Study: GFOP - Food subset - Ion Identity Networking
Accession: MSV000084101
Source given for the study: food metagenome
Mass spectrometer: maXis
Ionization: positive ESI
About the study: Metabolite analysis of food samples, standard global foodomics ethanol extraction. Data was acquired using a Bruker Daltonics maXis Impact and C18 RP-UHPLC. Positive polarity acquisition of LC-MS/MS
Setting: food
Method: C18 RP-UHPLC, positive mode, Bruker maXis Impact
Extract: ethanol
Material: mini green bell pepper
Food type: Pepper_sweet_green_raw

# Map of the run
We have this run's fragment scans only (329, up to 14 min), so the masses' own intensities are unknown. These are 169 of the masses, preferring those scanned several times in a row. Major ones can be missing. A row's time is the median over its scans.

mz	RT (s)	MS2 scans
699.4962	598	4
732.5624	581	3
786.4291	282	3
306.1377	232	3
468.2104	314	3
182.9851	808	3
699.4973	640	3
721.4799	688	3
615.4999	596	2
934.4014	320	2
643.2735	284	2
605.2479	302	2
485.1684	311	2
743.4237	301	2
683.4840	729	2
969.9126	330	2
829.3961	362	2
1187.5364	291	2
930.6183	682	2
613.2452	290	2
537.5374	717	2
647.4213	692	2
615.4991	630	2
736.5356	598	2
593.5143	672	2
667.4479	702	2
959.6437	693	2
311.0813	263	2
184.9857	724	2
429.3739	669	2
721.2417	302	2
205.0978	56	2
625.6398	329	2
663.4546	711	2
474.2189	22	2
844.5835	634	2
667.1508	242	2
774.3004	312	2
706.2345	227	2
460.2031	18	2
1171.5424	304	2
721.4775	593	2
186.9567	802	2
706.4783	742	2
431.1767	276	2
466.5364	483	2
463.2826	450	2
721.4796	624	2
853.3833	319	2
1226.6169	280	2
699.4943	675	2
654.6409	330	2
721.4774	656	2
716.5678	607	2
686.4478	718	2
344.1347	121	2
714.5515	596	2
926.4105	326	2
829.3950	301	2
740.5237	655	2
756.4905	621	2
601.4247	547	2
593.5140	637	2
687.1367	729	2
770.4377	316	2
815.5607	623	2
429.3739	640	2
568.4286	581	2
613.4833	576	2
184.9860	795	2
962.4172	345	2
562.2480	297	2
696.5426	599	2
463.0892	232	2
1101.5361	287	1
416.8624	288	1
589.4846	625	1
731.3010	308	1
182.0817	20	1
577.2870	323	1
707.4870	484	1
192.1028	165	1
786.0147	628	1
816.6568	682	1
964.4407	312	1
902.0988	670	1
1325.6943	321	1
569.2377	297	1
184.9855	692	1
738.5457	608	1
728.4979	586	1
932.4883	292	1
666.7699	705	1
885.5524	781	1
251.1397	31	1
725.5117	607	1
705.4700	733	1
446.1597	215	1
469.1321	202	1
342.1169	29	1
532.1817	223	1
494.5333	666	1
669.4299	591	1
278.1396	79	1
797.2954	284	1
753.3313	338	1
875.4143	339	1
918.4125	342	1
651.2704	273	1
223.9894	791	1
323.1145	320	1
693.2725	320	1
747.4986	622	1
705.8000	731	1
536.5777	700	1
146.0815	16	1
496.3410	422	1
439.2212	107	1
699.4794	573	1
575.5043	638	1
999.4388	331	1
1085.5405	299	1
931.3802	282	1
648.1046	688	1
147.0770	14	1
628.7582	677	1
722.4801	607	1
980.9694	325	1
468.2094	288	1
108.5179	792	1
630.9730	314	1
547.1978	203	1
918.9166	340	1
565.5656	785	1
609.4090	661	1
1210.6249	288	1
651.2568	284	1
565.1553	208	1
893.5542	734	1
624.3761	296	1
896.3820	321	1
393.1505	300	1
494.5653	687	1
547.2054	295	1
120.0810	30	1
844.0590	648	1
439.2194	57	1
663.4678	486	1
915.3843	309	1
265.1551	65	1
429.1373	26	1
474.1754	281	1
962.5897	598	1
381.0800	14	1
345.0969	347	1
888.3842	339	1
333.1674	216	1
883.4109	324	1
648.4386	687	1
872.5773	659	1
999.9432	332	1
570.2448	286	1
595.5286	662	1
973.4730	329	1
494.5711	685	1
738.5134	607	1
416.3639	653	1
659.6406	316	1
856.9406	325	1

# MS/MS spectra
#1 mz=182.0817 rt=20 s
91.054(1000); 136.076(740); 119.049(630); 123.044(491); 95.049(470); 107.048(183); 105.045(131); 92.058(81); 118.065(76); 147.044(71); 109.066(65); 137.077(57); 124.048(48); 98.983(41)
[M+H]+, C9H11NO3, NC(Cc1ccc(O)cc1)C(=O)O, Tyrosine [level 2] A positional isomer or stereoisomer could give the same spectrum. Compound class: Organic acids and derivatives > Carboxylic acids and derivatives.
Fragment ions: 147.044 C9H7O2+ (H2O + NH3 lost); 136.076 C8H10NO+ tyrosine immonium; 123.044 C7H7O2+ (C2H5NO lost); 119.049 C8H7O+ (CH5NO2 lost); 118.065 C8H8N+ (CH2O2 + H2O lost); 109.066 C7H9O+ from *Cc1ccc(O)cc1; 95.049 C6H7O+ from *c1ccc(O)cc1; 91.054 C7H7+ benzyl/tropylium

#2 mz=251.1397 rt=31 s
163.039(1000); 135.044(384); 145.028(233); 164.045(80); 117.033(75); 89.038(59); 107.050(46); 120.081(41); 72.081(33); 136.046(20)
Likely Caffeoyl putrescin, NCCCCNC(=O)C=Cc1ccc(O)c(O)c1 (C13H18N2O3, [M+H]+). Likely class: Cinnamic acids and derivatives.
Fragment ions: 163.039 C9H7O3+ caffeoyl acylium; 135.044 C8H7O2+ from *C=Cc1ccc(O)c(O)c1; 120.081 C8H10N+; 117.033 C8H5O+; 107.050 C7H7O+; 89.038 C7H5+
Structure candidates for C13H18N2O3 [M+H]+, most likely first: Caffeoyl putrescin, NCCCCNC(=O)C=Cc1ccc(O)c(O)c1 88%; other 12%

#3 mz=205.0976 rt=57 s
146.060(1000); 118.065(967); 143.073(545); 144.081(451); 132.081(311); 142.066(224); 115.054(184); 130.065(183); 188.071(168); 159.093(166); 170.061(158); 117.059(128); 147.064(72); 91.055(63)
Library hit: Tryptophan; C11H12N2O2; [M+H]+; NC(Cc1c[nH]c2ccccc12)C(=O)O. Stereochemistry is not determined.
Fragment ions: 188.071 C11H10NO2+ (NH3 lost); 170.061 C11H8NO+ (H2O + NH3 lost); 146.060 C9H8NO+ (C2H5NO lost); 144.081 C10H10N+ (CH3NO2 lost); 143.073 C10H9N+•; 142.066 C10H8N+ (CH5NO2 lost); 132.081 C9H10N+ from *Cc1c[nH]c2ccccc12; 130.065 C9H8N+ indolylmethyl (quinolinium); 118.065 C8H8N+ from *c1c[nH]c2ccccc12; 115.054 C9H7+ (C2H6N2O2 lost); 91.055 C7H7+

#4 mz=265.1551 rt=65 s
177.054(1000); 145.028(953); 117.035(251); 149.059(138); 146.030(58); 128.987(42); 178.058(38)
Neutral formula C14H20N2O3 ([M+H]+); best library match Feruloylputrescine, SMILES COc1cc(C=CC(=O)NCCCCN)ccc1O. Regioisomers cannot be ruled out by MS2. Compound class: Cinnamic acids and derivatives.
Fragment ions: 177.054 C10H9O3+ feruloyl acylium; 145.028 C9H5O2+

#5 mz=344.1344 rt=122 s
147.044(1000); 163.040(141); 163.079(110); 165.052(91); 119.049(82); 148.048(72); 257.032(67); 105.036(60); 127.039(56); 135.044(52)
[M+NH4]+ of C15H18O8: Coumaroyl Hexoside, O=C(C=Cc1ccc(O)cc1)OC1OC(CO)C(O)C(O)C1O, or an isomer much like it. Likely class: Cinnamic acids and derivatives.
Fragment ions: 163.040 C9H7O3+; 147.044 C9H7O2+; 135.044 C8H7O2+; 127.039 C6H7O3+; 119.049 C8H7O+
Structure candidates for C15H18O8 [M+NH4]+, most likely first: Coumaroyl Hexoside, O=C(C=Cc1ccc(O)cc1)OC1OC(CO)C(O)C(O)C1O 50%; O=C(C=Cc1ccccc1O)OC1OC(CO)C(O)C(O)C1O 5%; O=C(C=Cc1ccc(O)cc1)OCC1OC(O)C(O)C(O)C1O 4%; O=C(O)C=Cc1ccc(OC2OC(CO)C(O)C(O)C2O)cc1 4%; other 37%

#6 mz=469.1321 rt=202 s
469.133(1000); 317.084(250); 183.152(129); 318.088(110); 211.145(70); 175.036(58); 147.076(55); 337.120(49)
[M+Na]+ of C19H26O12; probably Gaultherin, COC(=O)c1ccccc1OC1OC(COC2OCC(O)C(O)C2O)C(O)C(O)C1O or a near isomer.
Fragment ions: 469.133 C19H26NaO12+ precursor; 317.084 C11H18NaO9+; 175.036 C8H8NaO3+

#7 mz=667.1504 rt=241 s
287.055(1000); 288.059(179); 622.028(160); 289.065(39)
Tentatively Luteolin 7-O-(2-apiosyl-6-malonyl)-glucoside, O=C(O)CC(=O)OCC1OC(Oc2cc(O)c3c(=O)cc(-c4ccc(O)c(O)c4)oc3c2)C(OC2OCC(O)(CO)C2O)C(O)C1O or a related isomer (C29H30O18, [M+H]+). Likely class: Flavonoids.
Fragment ions: 287.055 C15H11O6+
Structure candidates, most likely first: Luteolin 7-O-(2-apiosyl-6-malonyl)-glucoside, O=C(O)CC(=O)OCC1OC(Oc2cc(O)c3c(=O)cc(-c4ccc(O)c(O)c4)oc3c2)C(OC2OCC(O)(CO)C2O)C(O)C1O as [M+H]+ 32%; Cyanidin 3-(6''-malonylsambubioside), O=C(O)CC(=O)OCC1OC(Oc2cc3c(O)cc(O)cc3[o+]c2-c2ccc(O)c(O)c2)C(OC2OCC(O)C(O)C2O)C(O)C1O as [M]+ 8%; other 60%

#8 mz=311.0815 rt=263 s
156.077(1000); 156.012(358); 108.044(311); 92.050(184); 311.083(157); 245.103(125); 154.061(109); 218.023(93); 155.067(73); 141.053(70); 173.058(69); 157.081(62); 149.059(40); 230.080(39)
Likely Sulfadimethoxine, COc1cc(NS(=O)(=O)c2ccc(N)cc2)nc(OC)n1 (C12H14N4O4S, [M+H]+). Likely class: Benzene and substituted derivatives.
Fragment ions: 311.083 C12H15N4O4S+ precursor; 245.103 C12H13N4O2+ (H2O2S lost); 218.023 C6H8N3O4S+ from *S(=O)(=O)Nc1cc(OC)nc(OC)n1; 156.077 C6H10N3O2+ from *Nc1cc(OC)nc(OC)n1; 156.012 C6H6NO2S+ from *S(=O)(=O)c1ccc(N)cc1; 154.061 C6H8N3O2+ from *Nc1cc(OC)nc(OC)n1; 108.044 C6H6NO+; 92.050 C6H6N+ from *c1ccc(N)cc1
Structure candidates for C12H14N4O4S [M+H]+, most likely first: Sulfadimethoxine, COc1cc(NS(=O)(=O)c2ccc(N)cc2)nc(OC)n1 79%; sulphamoprine, COc1cc(OC)nc(NS(=O)(=O)c2ccc(N)cc2)n1 9%; Sulfadoxine, COc1ncnc(NS(=O)(=O)c2ccc(N)cc2)c1OC 5%; other 7%

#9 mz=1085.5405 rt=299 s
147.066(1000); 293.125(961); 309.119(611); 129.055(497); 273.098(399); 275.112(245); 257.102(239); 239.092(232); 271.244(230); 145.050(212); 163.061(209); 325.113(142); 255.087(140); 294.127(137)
[M+H]+, C50H84O25, C=CC(C)(CCC=C(C)CCC=C(C)CCC=C(C)COC1OC(C)C(O)C(OC2OC(COC3OC(C)C(O)C(O)C3O)C(O)C(O)C2O)C1O)OC1OC(CO)C(O)C(O)C1OC1OC(CO)C(O)C(O)C1O, Capsianoside ii [level 2] Isomers are not excluded. Compound class: Lipids and lipid-like molecules / Prenol lipids.
Fragment ions: 325.113 C12H21O10+; 309.119 C12H21O9+; 293.125 C12H21O8+; 275.112 C12H19O7+; 273.098 C12H17O7+; 257.102 C12H17O6+; 255.087 C12H15O6+; 239.092 C12H15O5+; 163.061 C6H11O5+; 147.066 C6H11O4+; 145.050 C6H9O4+; 129.055 C6H9O3+

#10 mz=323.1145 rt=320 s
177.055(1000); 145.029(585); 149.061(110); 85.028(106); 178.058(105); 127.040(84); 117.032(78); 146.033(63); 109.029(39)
Tentatively COc1cc(C=CC(=O)OC2C(C)OC(O)C(O)C2O)ccc1O or a related isomer (C16H20O8, [M+H-H2O]+).
Fragment ions: 177.055 C10H9O3+; 149.061 C9H9O2+; 145.029 C9H5O2+; 85.028 C4H5O2+
Structure candidates for C16H20O8 [M+H-H2O]+, most likely first: COc1cc(C=CC(=O)OC2C(C)OC(O)C(O)C2O)ccc1O 40%; COc1cc(C=CC(=O)OC2C(O)C(C)OC(O)C2O)ccc1O 6%; COc1cc(C=CC(=O)OC2C(O)OC(C)C(O)C2O)ccc1O 6%; other 48%

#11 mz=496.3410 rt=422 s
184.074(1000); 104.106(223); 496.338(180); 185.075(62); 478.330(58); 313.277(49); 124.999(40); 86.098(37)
Fragments are those of a lysophosphatidylcholine. Mass fits LPC 16:0, C24H50NO7P, as [M+H]+. Branching and the place of the chain on the backbone are not determined.
Fragment ions: 496.338 C24H51NO7P+ precursor; 478.330 C24H49NO6P+ (H2O lost); 184.074 C5H15NO4P+; 104.106 C5H14NO+

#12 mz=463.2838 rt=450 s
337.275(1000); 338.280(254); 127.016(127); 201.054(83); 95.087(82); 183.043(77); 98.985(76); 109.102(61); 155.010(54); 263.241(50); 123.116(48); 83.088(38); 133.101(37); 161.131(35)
Tentatively CCCCCC=CCC=CCCCCCCCC(=O)OCC(O)COP(=O)(O)OCC or a related isomer (C23H43O7P, [M+H]+).
Fragment ions: 337.275 C21H37O3+; 201.054 C12H9O3+; 183.043 C5H12O5P+; 155.010 C3H8O5P+; 127.016 C2H8O4P+; 109.102 C8H13+; 98.985 H4O4P+
Structure candidates for C23H43O7P [M+H]+, most likely first: CCCCCC=CCC=CCCCCCCCC(=O)OCC(O)COP(=O)(O)OCC 41%; CCCCCC=CCC=CCCCCCCCC(=O)OC(CO)COP(=O)(O)OCC (in silico) 5%; other 54%

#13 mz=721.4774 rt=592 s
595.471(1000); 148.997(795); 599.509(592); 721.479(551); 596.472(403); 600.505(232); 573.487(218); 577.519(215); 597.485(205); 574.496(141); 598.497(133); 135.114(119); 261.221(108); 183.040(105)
[M+Na]+ of C39H71O8P: CCC=CCC=CCC=CCCCCCCCC(=O)OC(COC(=O)CCCCCCCCCCCCCCC)COP(=O)(O)OCC, or an isomer much like it. Likely class: Glycerophospholipids.
Fragment ions: 721.479 C39H71NaO8P+ precursor; 598.497 C37H67NaO4+•; 597.485 C37H66NaO4+; 261.221 C18H29O+; 148.997 C2H7NaO4P+
Structure candidates for C39H71O8P [M+Na]+, most likely first: CCC=CCC=CCC=CCCCCCCCC(=O)OC(COC(=O)CCCCCCCCCCCCCCC)COP(=O)(O)OCC 21%; CCCC=CCC=CCCCCCCCC(=O)OC(COC(=O)CCCCCCCC=CCCCCCCCC)COP(=O)(O)OCC 4%; CCC=CCC=CCC=CCCCCCCCCCC(=O)OC(COC(=O)CCCCCCCCCCCCC)COP(=O)(O)OCC 3%; other 72%

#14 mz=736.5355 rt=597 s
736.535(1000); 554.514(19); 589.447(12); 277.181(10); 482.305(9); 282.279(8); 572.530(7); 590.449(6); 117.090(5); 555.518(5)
Tentatively the lipid HexCer 34:2;O3 (C40H75NO9, [M+Na]+). This ion alone may not settle the call.
Fragment ions: 736.535 C40H75NNaO9+ precursor; 554.514 C34H68NO4+; 282.279 C18H36NO+; 277.181 C17H25O3+; 117.090 C6H13O2+

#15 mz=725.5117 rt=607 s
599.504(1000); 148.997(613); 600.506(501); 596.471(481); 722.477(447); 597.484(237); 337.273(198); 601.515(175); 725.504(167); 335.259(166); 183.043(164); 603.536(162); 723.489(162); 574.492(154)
Tentatively CCCCCC=CCC=CCCCCCCCC(=O)OCC(COP(=O)(O)OCC)OC(=O)CCCCCCCC=CCC=CCCCCC or a related isomer (C41H73O8P, [M+H]+).
Fragment ions: 725.504 C41H74O8P+ precursor; 603.536 C39H71O4+; 599.504 C39H67O4+; 337.273 C21H37O3+; 335.259 C21H35O3+; 183.043 C12H7O2+

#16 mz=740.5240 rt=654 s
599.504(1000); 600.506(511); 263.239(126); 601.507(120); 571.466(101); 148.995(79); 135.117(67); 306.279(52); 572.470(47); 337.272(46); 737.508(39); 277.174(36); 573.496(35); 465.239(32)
[M+H]+ of PE 36:4, C41H74NO8P (rule-based lipid annotation).
Fragment ions: 599.504 C39H67O4+; 337.272 C21H37O3+; 306.279 C20H36NO+; 135.117 C10H15+

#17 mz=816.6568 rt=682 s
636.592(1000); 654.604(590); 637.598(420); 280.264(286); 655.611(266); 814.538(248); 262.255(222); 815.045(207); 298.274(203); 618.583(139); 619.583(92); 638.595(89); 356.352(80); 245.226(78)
Tentatively the lipid HexCer 40:1;O4 (C46H89NO10, [M+H]+).
Fragment ions: 654.604 C40H80NO5+; 636.592 C40H78NO4+; 619.583 C44H75O+; 618.583 C40H76NO3+; 356.352 C22H46NO2+; 298.274 C18H36NO2+; 280.264 C18H34NO+; 262.255 C18H32N+; 245.226 C18H29+

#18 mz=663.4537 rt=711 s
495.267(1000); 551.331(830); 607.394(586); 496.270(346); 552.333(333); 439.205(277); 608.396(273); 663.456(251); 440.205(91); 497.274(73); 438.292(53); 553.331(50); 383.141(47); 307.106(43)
Putatively Tris(2,4-di-tert-butylphenyl)phosphate (C42H63O4P, [M+H]+): CC(C)(C)c1ccc(OP(=O)(Oc2ccc(C(C)(C)C)cc2C(C)(C)C)Oc2ccc(C(C)(C)C)cc2C(C)(C)C)c(C(C)(C)C)c1 Isomers are not excluded. Belongs to Organic acids and derivatives / Organic phosphoric acids and derivatives.
Fragment ions: 663.456 C42H64O4P+ precursor; 607.394 C38H56O4P+ (C4H8 lost); 551.331 C34H48O4P+; 495.267 C30H40O4P+; 439.205 C26H32O4P+; 383.141 C22H24O4P+

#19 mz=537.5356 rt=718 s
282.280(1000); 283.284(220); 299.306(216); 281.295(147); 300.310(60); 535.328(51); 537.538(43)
Tentatively N-[2-(hexadecanoylamino)ethyl]hexadecanamide, CCCCCCCCCCCCCCCC(=O)NCCNC(=O)CCCCCCCCCCCCCCC or a related isomer (C34H68N2O2, [M+H]+). Likely class: Fatty Acyls.
Fragment ions: 537.538 C34H69N2O2+ precursor; 299.306 C18H39N2O+; 282.280 C18H36NO+; 281.295 C18H37N2+

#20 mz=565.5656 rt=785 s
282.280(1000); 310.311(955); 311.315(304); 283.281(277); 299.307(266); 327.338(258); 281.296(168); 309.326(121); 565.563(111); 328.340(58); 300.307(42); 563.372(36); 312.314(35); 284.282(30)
[M+H]+ of C36H72N2O2; probably N-[2-(hexadecanoylamino)ethyl]octadecanamide, CCCCCCCCCCCCCCCCCC(=O)NCCNC(=O)CCCCCCCCCCCCCCC or a near isomer. Likely class: Fatty Acyls.
Fragment ions: 565.563 C36H73N2O2+ precursor; 327.338 C20H43N2O+; 310.311 C20H40NO+; 309.326 C20H41N2+; 299.307 C18H39N2O+; 282.280 C18H36NO+; 281.296 C18H37N2+

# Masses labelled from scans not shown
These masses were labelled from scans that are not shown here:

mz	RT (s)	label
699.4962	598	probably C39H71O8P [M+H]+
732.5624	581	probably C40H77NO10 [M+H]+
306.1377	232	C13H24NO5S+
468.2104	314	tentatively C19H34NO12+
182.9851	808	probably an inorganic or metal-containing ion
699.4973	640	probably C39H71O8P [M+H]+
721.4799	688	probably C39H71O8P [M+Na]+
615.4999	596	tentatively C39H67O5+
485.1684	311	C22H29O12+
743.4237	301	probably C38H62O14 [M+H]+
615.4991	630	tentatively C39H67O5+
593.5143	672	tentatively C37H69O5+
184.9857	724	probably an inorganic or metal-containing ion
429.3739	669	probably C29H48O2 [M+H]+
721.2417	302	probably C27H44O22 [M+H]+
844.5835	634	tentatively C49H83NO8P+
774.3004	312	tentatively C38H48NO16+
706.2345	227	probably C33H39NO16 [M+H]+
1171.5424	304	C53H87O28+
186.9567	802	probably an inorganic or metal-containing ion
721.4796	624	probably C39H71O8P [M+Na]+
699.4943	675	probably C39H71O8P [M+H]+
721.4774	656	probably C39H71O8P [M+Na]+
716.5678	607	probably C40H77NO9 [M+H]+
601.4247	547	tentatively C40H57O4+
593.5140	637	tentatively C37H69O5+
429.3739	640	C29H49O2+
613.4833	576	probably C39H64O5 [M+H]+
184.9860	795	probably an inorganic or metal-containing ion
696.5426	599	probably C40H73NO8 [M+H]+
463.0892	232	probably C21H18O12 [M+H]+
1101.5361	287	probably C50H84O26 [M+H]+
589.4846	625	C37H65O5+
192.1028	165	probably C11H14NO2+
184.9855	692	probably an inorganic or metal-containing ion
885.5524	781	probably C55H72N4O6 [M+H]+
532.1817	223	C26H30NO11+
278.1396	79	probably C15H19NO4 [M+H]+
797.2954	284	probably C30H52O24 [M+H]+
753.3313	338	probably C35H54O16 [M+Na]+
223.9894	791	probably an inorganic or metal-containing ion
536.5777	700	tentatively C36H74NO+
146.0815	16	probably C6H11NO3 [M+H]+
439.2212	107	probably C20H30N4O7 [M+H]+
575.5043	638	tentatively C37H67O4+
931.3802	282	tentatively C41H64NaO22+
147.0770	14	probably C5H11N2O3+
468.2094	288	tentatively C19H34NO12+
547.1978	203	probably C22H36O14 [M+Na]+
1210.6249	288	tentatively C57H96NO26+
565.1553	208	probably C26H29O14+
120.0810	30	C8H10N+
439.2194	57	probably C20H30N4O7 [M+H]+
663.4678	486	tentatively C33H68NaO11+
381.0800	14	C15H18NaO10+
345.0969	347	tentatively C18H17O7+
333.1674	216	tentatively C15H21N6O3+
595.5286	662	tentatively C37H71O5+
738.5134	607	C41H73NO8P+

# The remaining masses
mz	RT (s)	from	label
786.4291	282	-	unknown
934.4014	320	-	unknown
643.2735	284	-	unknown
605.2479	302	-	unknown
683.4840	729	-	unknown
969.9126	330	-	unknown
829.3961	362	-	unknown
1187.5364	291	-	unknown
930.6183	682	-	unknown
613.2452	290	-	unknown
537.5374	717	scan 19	tentatively N-[2-(hexadecanoylamino)ethyl]hexadecanamide or an isomer, C34H68N2O2 [M+H]+, usually a lab contaminant
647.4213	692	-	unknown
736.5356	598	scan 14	tentatively HexCer 34:2;O3, C40H75NO9 [M+Na]+
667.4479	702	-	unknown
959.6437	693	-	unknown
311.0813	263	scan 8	likely Sulfadimethoxine, C12H14N4O4S [M+H]+, often an added standard
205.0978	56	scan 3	putatively Tryptophan, C11H12N2O2 [M+H]+
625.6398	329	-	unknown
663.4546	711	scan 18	putatively Tris(2,4-di-tert-butylphenyl)phosphate, C42H63O4P [M+H]+, usually a lab contaminant
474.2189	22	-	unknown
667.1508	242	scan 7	tentatively Luteolin 7-O-(2-apiosyl-6-malonyl)-glucoside or an isomer, C29H30O18 [M+H]+
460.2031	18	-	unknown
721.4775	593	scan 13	CCC=CCC=CCC=CCCCCCCCC(=O)OC(COC(=O)CCCCCCCCCCCCCCC)COP(=O)(O)OCC or an isomer, C39H71O8P [M+Na]+
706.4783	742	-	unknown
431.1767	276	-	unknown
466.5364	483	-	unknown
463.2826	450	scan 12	tentatively CCCCCC=CCC=CCCCCCCCC(=O)OCC(O)COP(=O)(O)OCC or an isomer, C23H43O7P [M+H]+
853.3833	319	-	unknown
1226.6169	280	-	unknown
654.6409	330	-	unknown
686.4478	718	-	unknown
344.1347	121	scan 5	Coumaroyl Hexoside or an isomer, C15H18O8 [M+NH4]+
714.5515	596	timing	probably [M+H]+ of the molecule that gives 736.5356 (tentatively HexCer 34:2;O3)
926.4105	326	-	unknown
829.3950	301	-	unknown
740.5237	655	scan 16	PE 36:4, C41H74NO8P [M+H]+
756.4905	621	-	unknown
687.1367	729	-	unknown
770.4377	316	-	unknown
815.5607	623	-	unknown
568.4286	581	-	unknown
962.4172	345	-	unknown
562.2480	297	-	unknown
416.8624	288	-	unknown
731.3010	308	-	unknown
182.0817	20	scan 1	putatively Tyrosine, C9H11NO3 [M+H]+
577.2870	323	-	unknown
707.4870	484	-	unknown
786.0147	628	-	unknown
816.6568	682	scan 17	tentatively HexCer 40:1;O4, C46H89NO10 [M+H]+
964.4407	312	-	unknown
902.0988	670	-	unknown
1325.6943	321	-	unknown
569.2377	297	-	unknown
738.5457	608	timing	probably [M+Na]+ of the molecule that gives 716.5678 (C40H77NO9)
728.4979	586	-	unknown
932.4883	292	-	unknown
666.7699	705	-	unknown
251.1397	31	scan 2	likely Caffeoyl putrescin, C13H18N2O3 [M+H]+
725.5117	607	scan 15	tentatively CCCCCC=CCC=CCCCCCCCC(=O)OCC(COP(=O)(O)OCC)OC(=O)CCCCCCCC=CCC=CCCCCC or an isomer, C41H73O8P [M+H]+
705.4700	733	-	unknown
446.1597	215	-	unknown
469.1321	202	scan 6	likely Gaultherin or an isomer, C19H26O12 [M+Na]+
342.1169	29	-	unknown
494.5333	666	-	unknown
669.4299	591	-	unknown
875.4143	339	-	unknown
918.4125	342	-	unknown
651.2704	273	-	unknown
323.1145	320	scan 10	tentatively COc1cc(C=CC(=O)OC2C(C)OC(O)C(O)C2O)ccc1O or an isomer, C16H20O8 [M+H-H2O]+
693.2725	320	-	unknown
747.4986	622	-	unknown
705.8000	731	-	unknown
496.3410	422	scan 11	LPC 16:0, C24H50NO7P [M+H]+
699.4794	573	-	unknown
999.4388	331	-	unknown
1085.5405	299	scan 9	putatively Capsianoside ii or an isomer, C50H84O25 [M+H]+
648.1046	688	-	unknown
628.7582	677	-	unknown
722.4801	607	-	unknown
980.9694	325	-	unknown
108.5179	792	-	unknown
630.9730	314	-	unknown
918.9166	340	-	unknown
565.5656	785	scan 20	likely N-[2-(hexadecanoylamino)ethyl]octadecanamide or an isomer, C36H72N2O2 [M+H]+, usually a lab contaminant
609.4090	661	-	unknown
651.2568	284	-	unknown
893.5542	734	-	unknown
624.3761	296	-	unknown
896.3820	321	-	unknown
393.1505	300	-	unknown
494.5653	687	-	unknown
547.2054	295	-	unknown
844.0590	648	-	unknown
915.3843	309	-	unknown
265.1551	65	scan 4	putatively Feruloylputrescine, C14H20N2O3 [M+H]+
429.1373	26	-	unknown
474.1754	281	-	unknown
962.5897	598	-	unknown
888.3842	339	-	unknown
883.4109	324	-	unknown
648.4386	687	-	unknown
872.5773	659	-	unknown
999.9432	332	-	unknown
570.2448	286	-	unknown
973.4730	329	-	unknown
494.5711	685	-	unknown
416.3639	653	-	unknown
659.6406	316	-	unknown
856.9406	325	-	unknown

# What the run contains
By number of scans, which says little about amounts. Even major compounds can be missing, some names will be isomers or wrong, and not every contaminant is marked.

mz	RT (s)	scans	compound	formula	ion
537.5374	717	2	tentatively N-[2-(hexadecanoylamino)ethyl]hexadecanamide or an isomer, usually a lab contaminant	C34H68N2O2	[M+H]+
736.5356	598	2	tentatively HexCer 34:2;O3	C40H75NO9	[M+Na]+
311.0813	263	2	likely Sulfadimethoxine, often an added standard	C12H14N4O4S	[M+H]+
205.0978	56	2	putatively Tryptophan	C11H12N2O2	[M+H]+
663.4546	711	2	putatively Tris(2,4-di-tert-butylphenyl)phosphate, usually a lab contaminant	C42H63O4P	[M+H]+
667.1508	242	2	tentatively Luteolin 7-O-(2-apiosyl-6-malonyl)-glucoside or an isomer	C29H30O18	[M+H]+
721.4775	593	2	CCC=CCC=CCC=CCCCCCCCC(=O)OC(COC(=O)CCCCCCCCCCCCCCC)COP(=O)(O)OCC or an isomer	C39H71O8P	[M+Na]+
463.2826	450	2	tentatively CCCCCC=CCC=CCCCCCCCC(=O)OCC(O)COP(=O)(O)OCC or an isomer	C23H43O7P	[M+H]+
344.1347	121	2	Coumaroyl Hexoside or an isomer	C15H18O8	[M+NH4]+
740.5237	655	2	PE 36:4	C41H74NO8P	[M+H]+
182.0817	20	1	putatively Tyrosine	C9H11NO3	[M+H]+
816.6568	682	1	tentatively HexCer 40:1;O4	C46H89NO10	[M+H]+
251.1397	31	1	likely Caffeoyl putrescin	C13H18N2O3	[M+H]+
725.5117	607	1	tentatively CCCCCC=CCC=CCCCCCCCC(=O)OCC(COP(=O)(O)OCC)OC(=O)CCCCCCCC=CCC=CCCCCC or an isomer	C41H73O8P	[M+H]+
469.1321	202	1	likely Gaultherin or an isomer	C19H26O12	[M+Na]+
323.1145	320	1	tentatively COc1cc(C=CC(=O)OC2C(C)OC(O)C(O)C2O)ccc1O or an isomer	C16H20O8	[M+H-H2O]+
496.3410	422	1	LPC 16:0	C24H50NO7P	[M+H]+
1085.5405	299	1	putatively Capsianoside ii or an isomer	C50H84O25	[M+H]+
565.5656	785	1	likely N-[2-(hexadecanoylamino)ethyl]octadecanamide or an isomer, usually a lab contaminant	C36H72N2O2	[M+H]+
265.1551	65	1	putatively Feruloylputrescine	C14H20N2O3	[M+H]+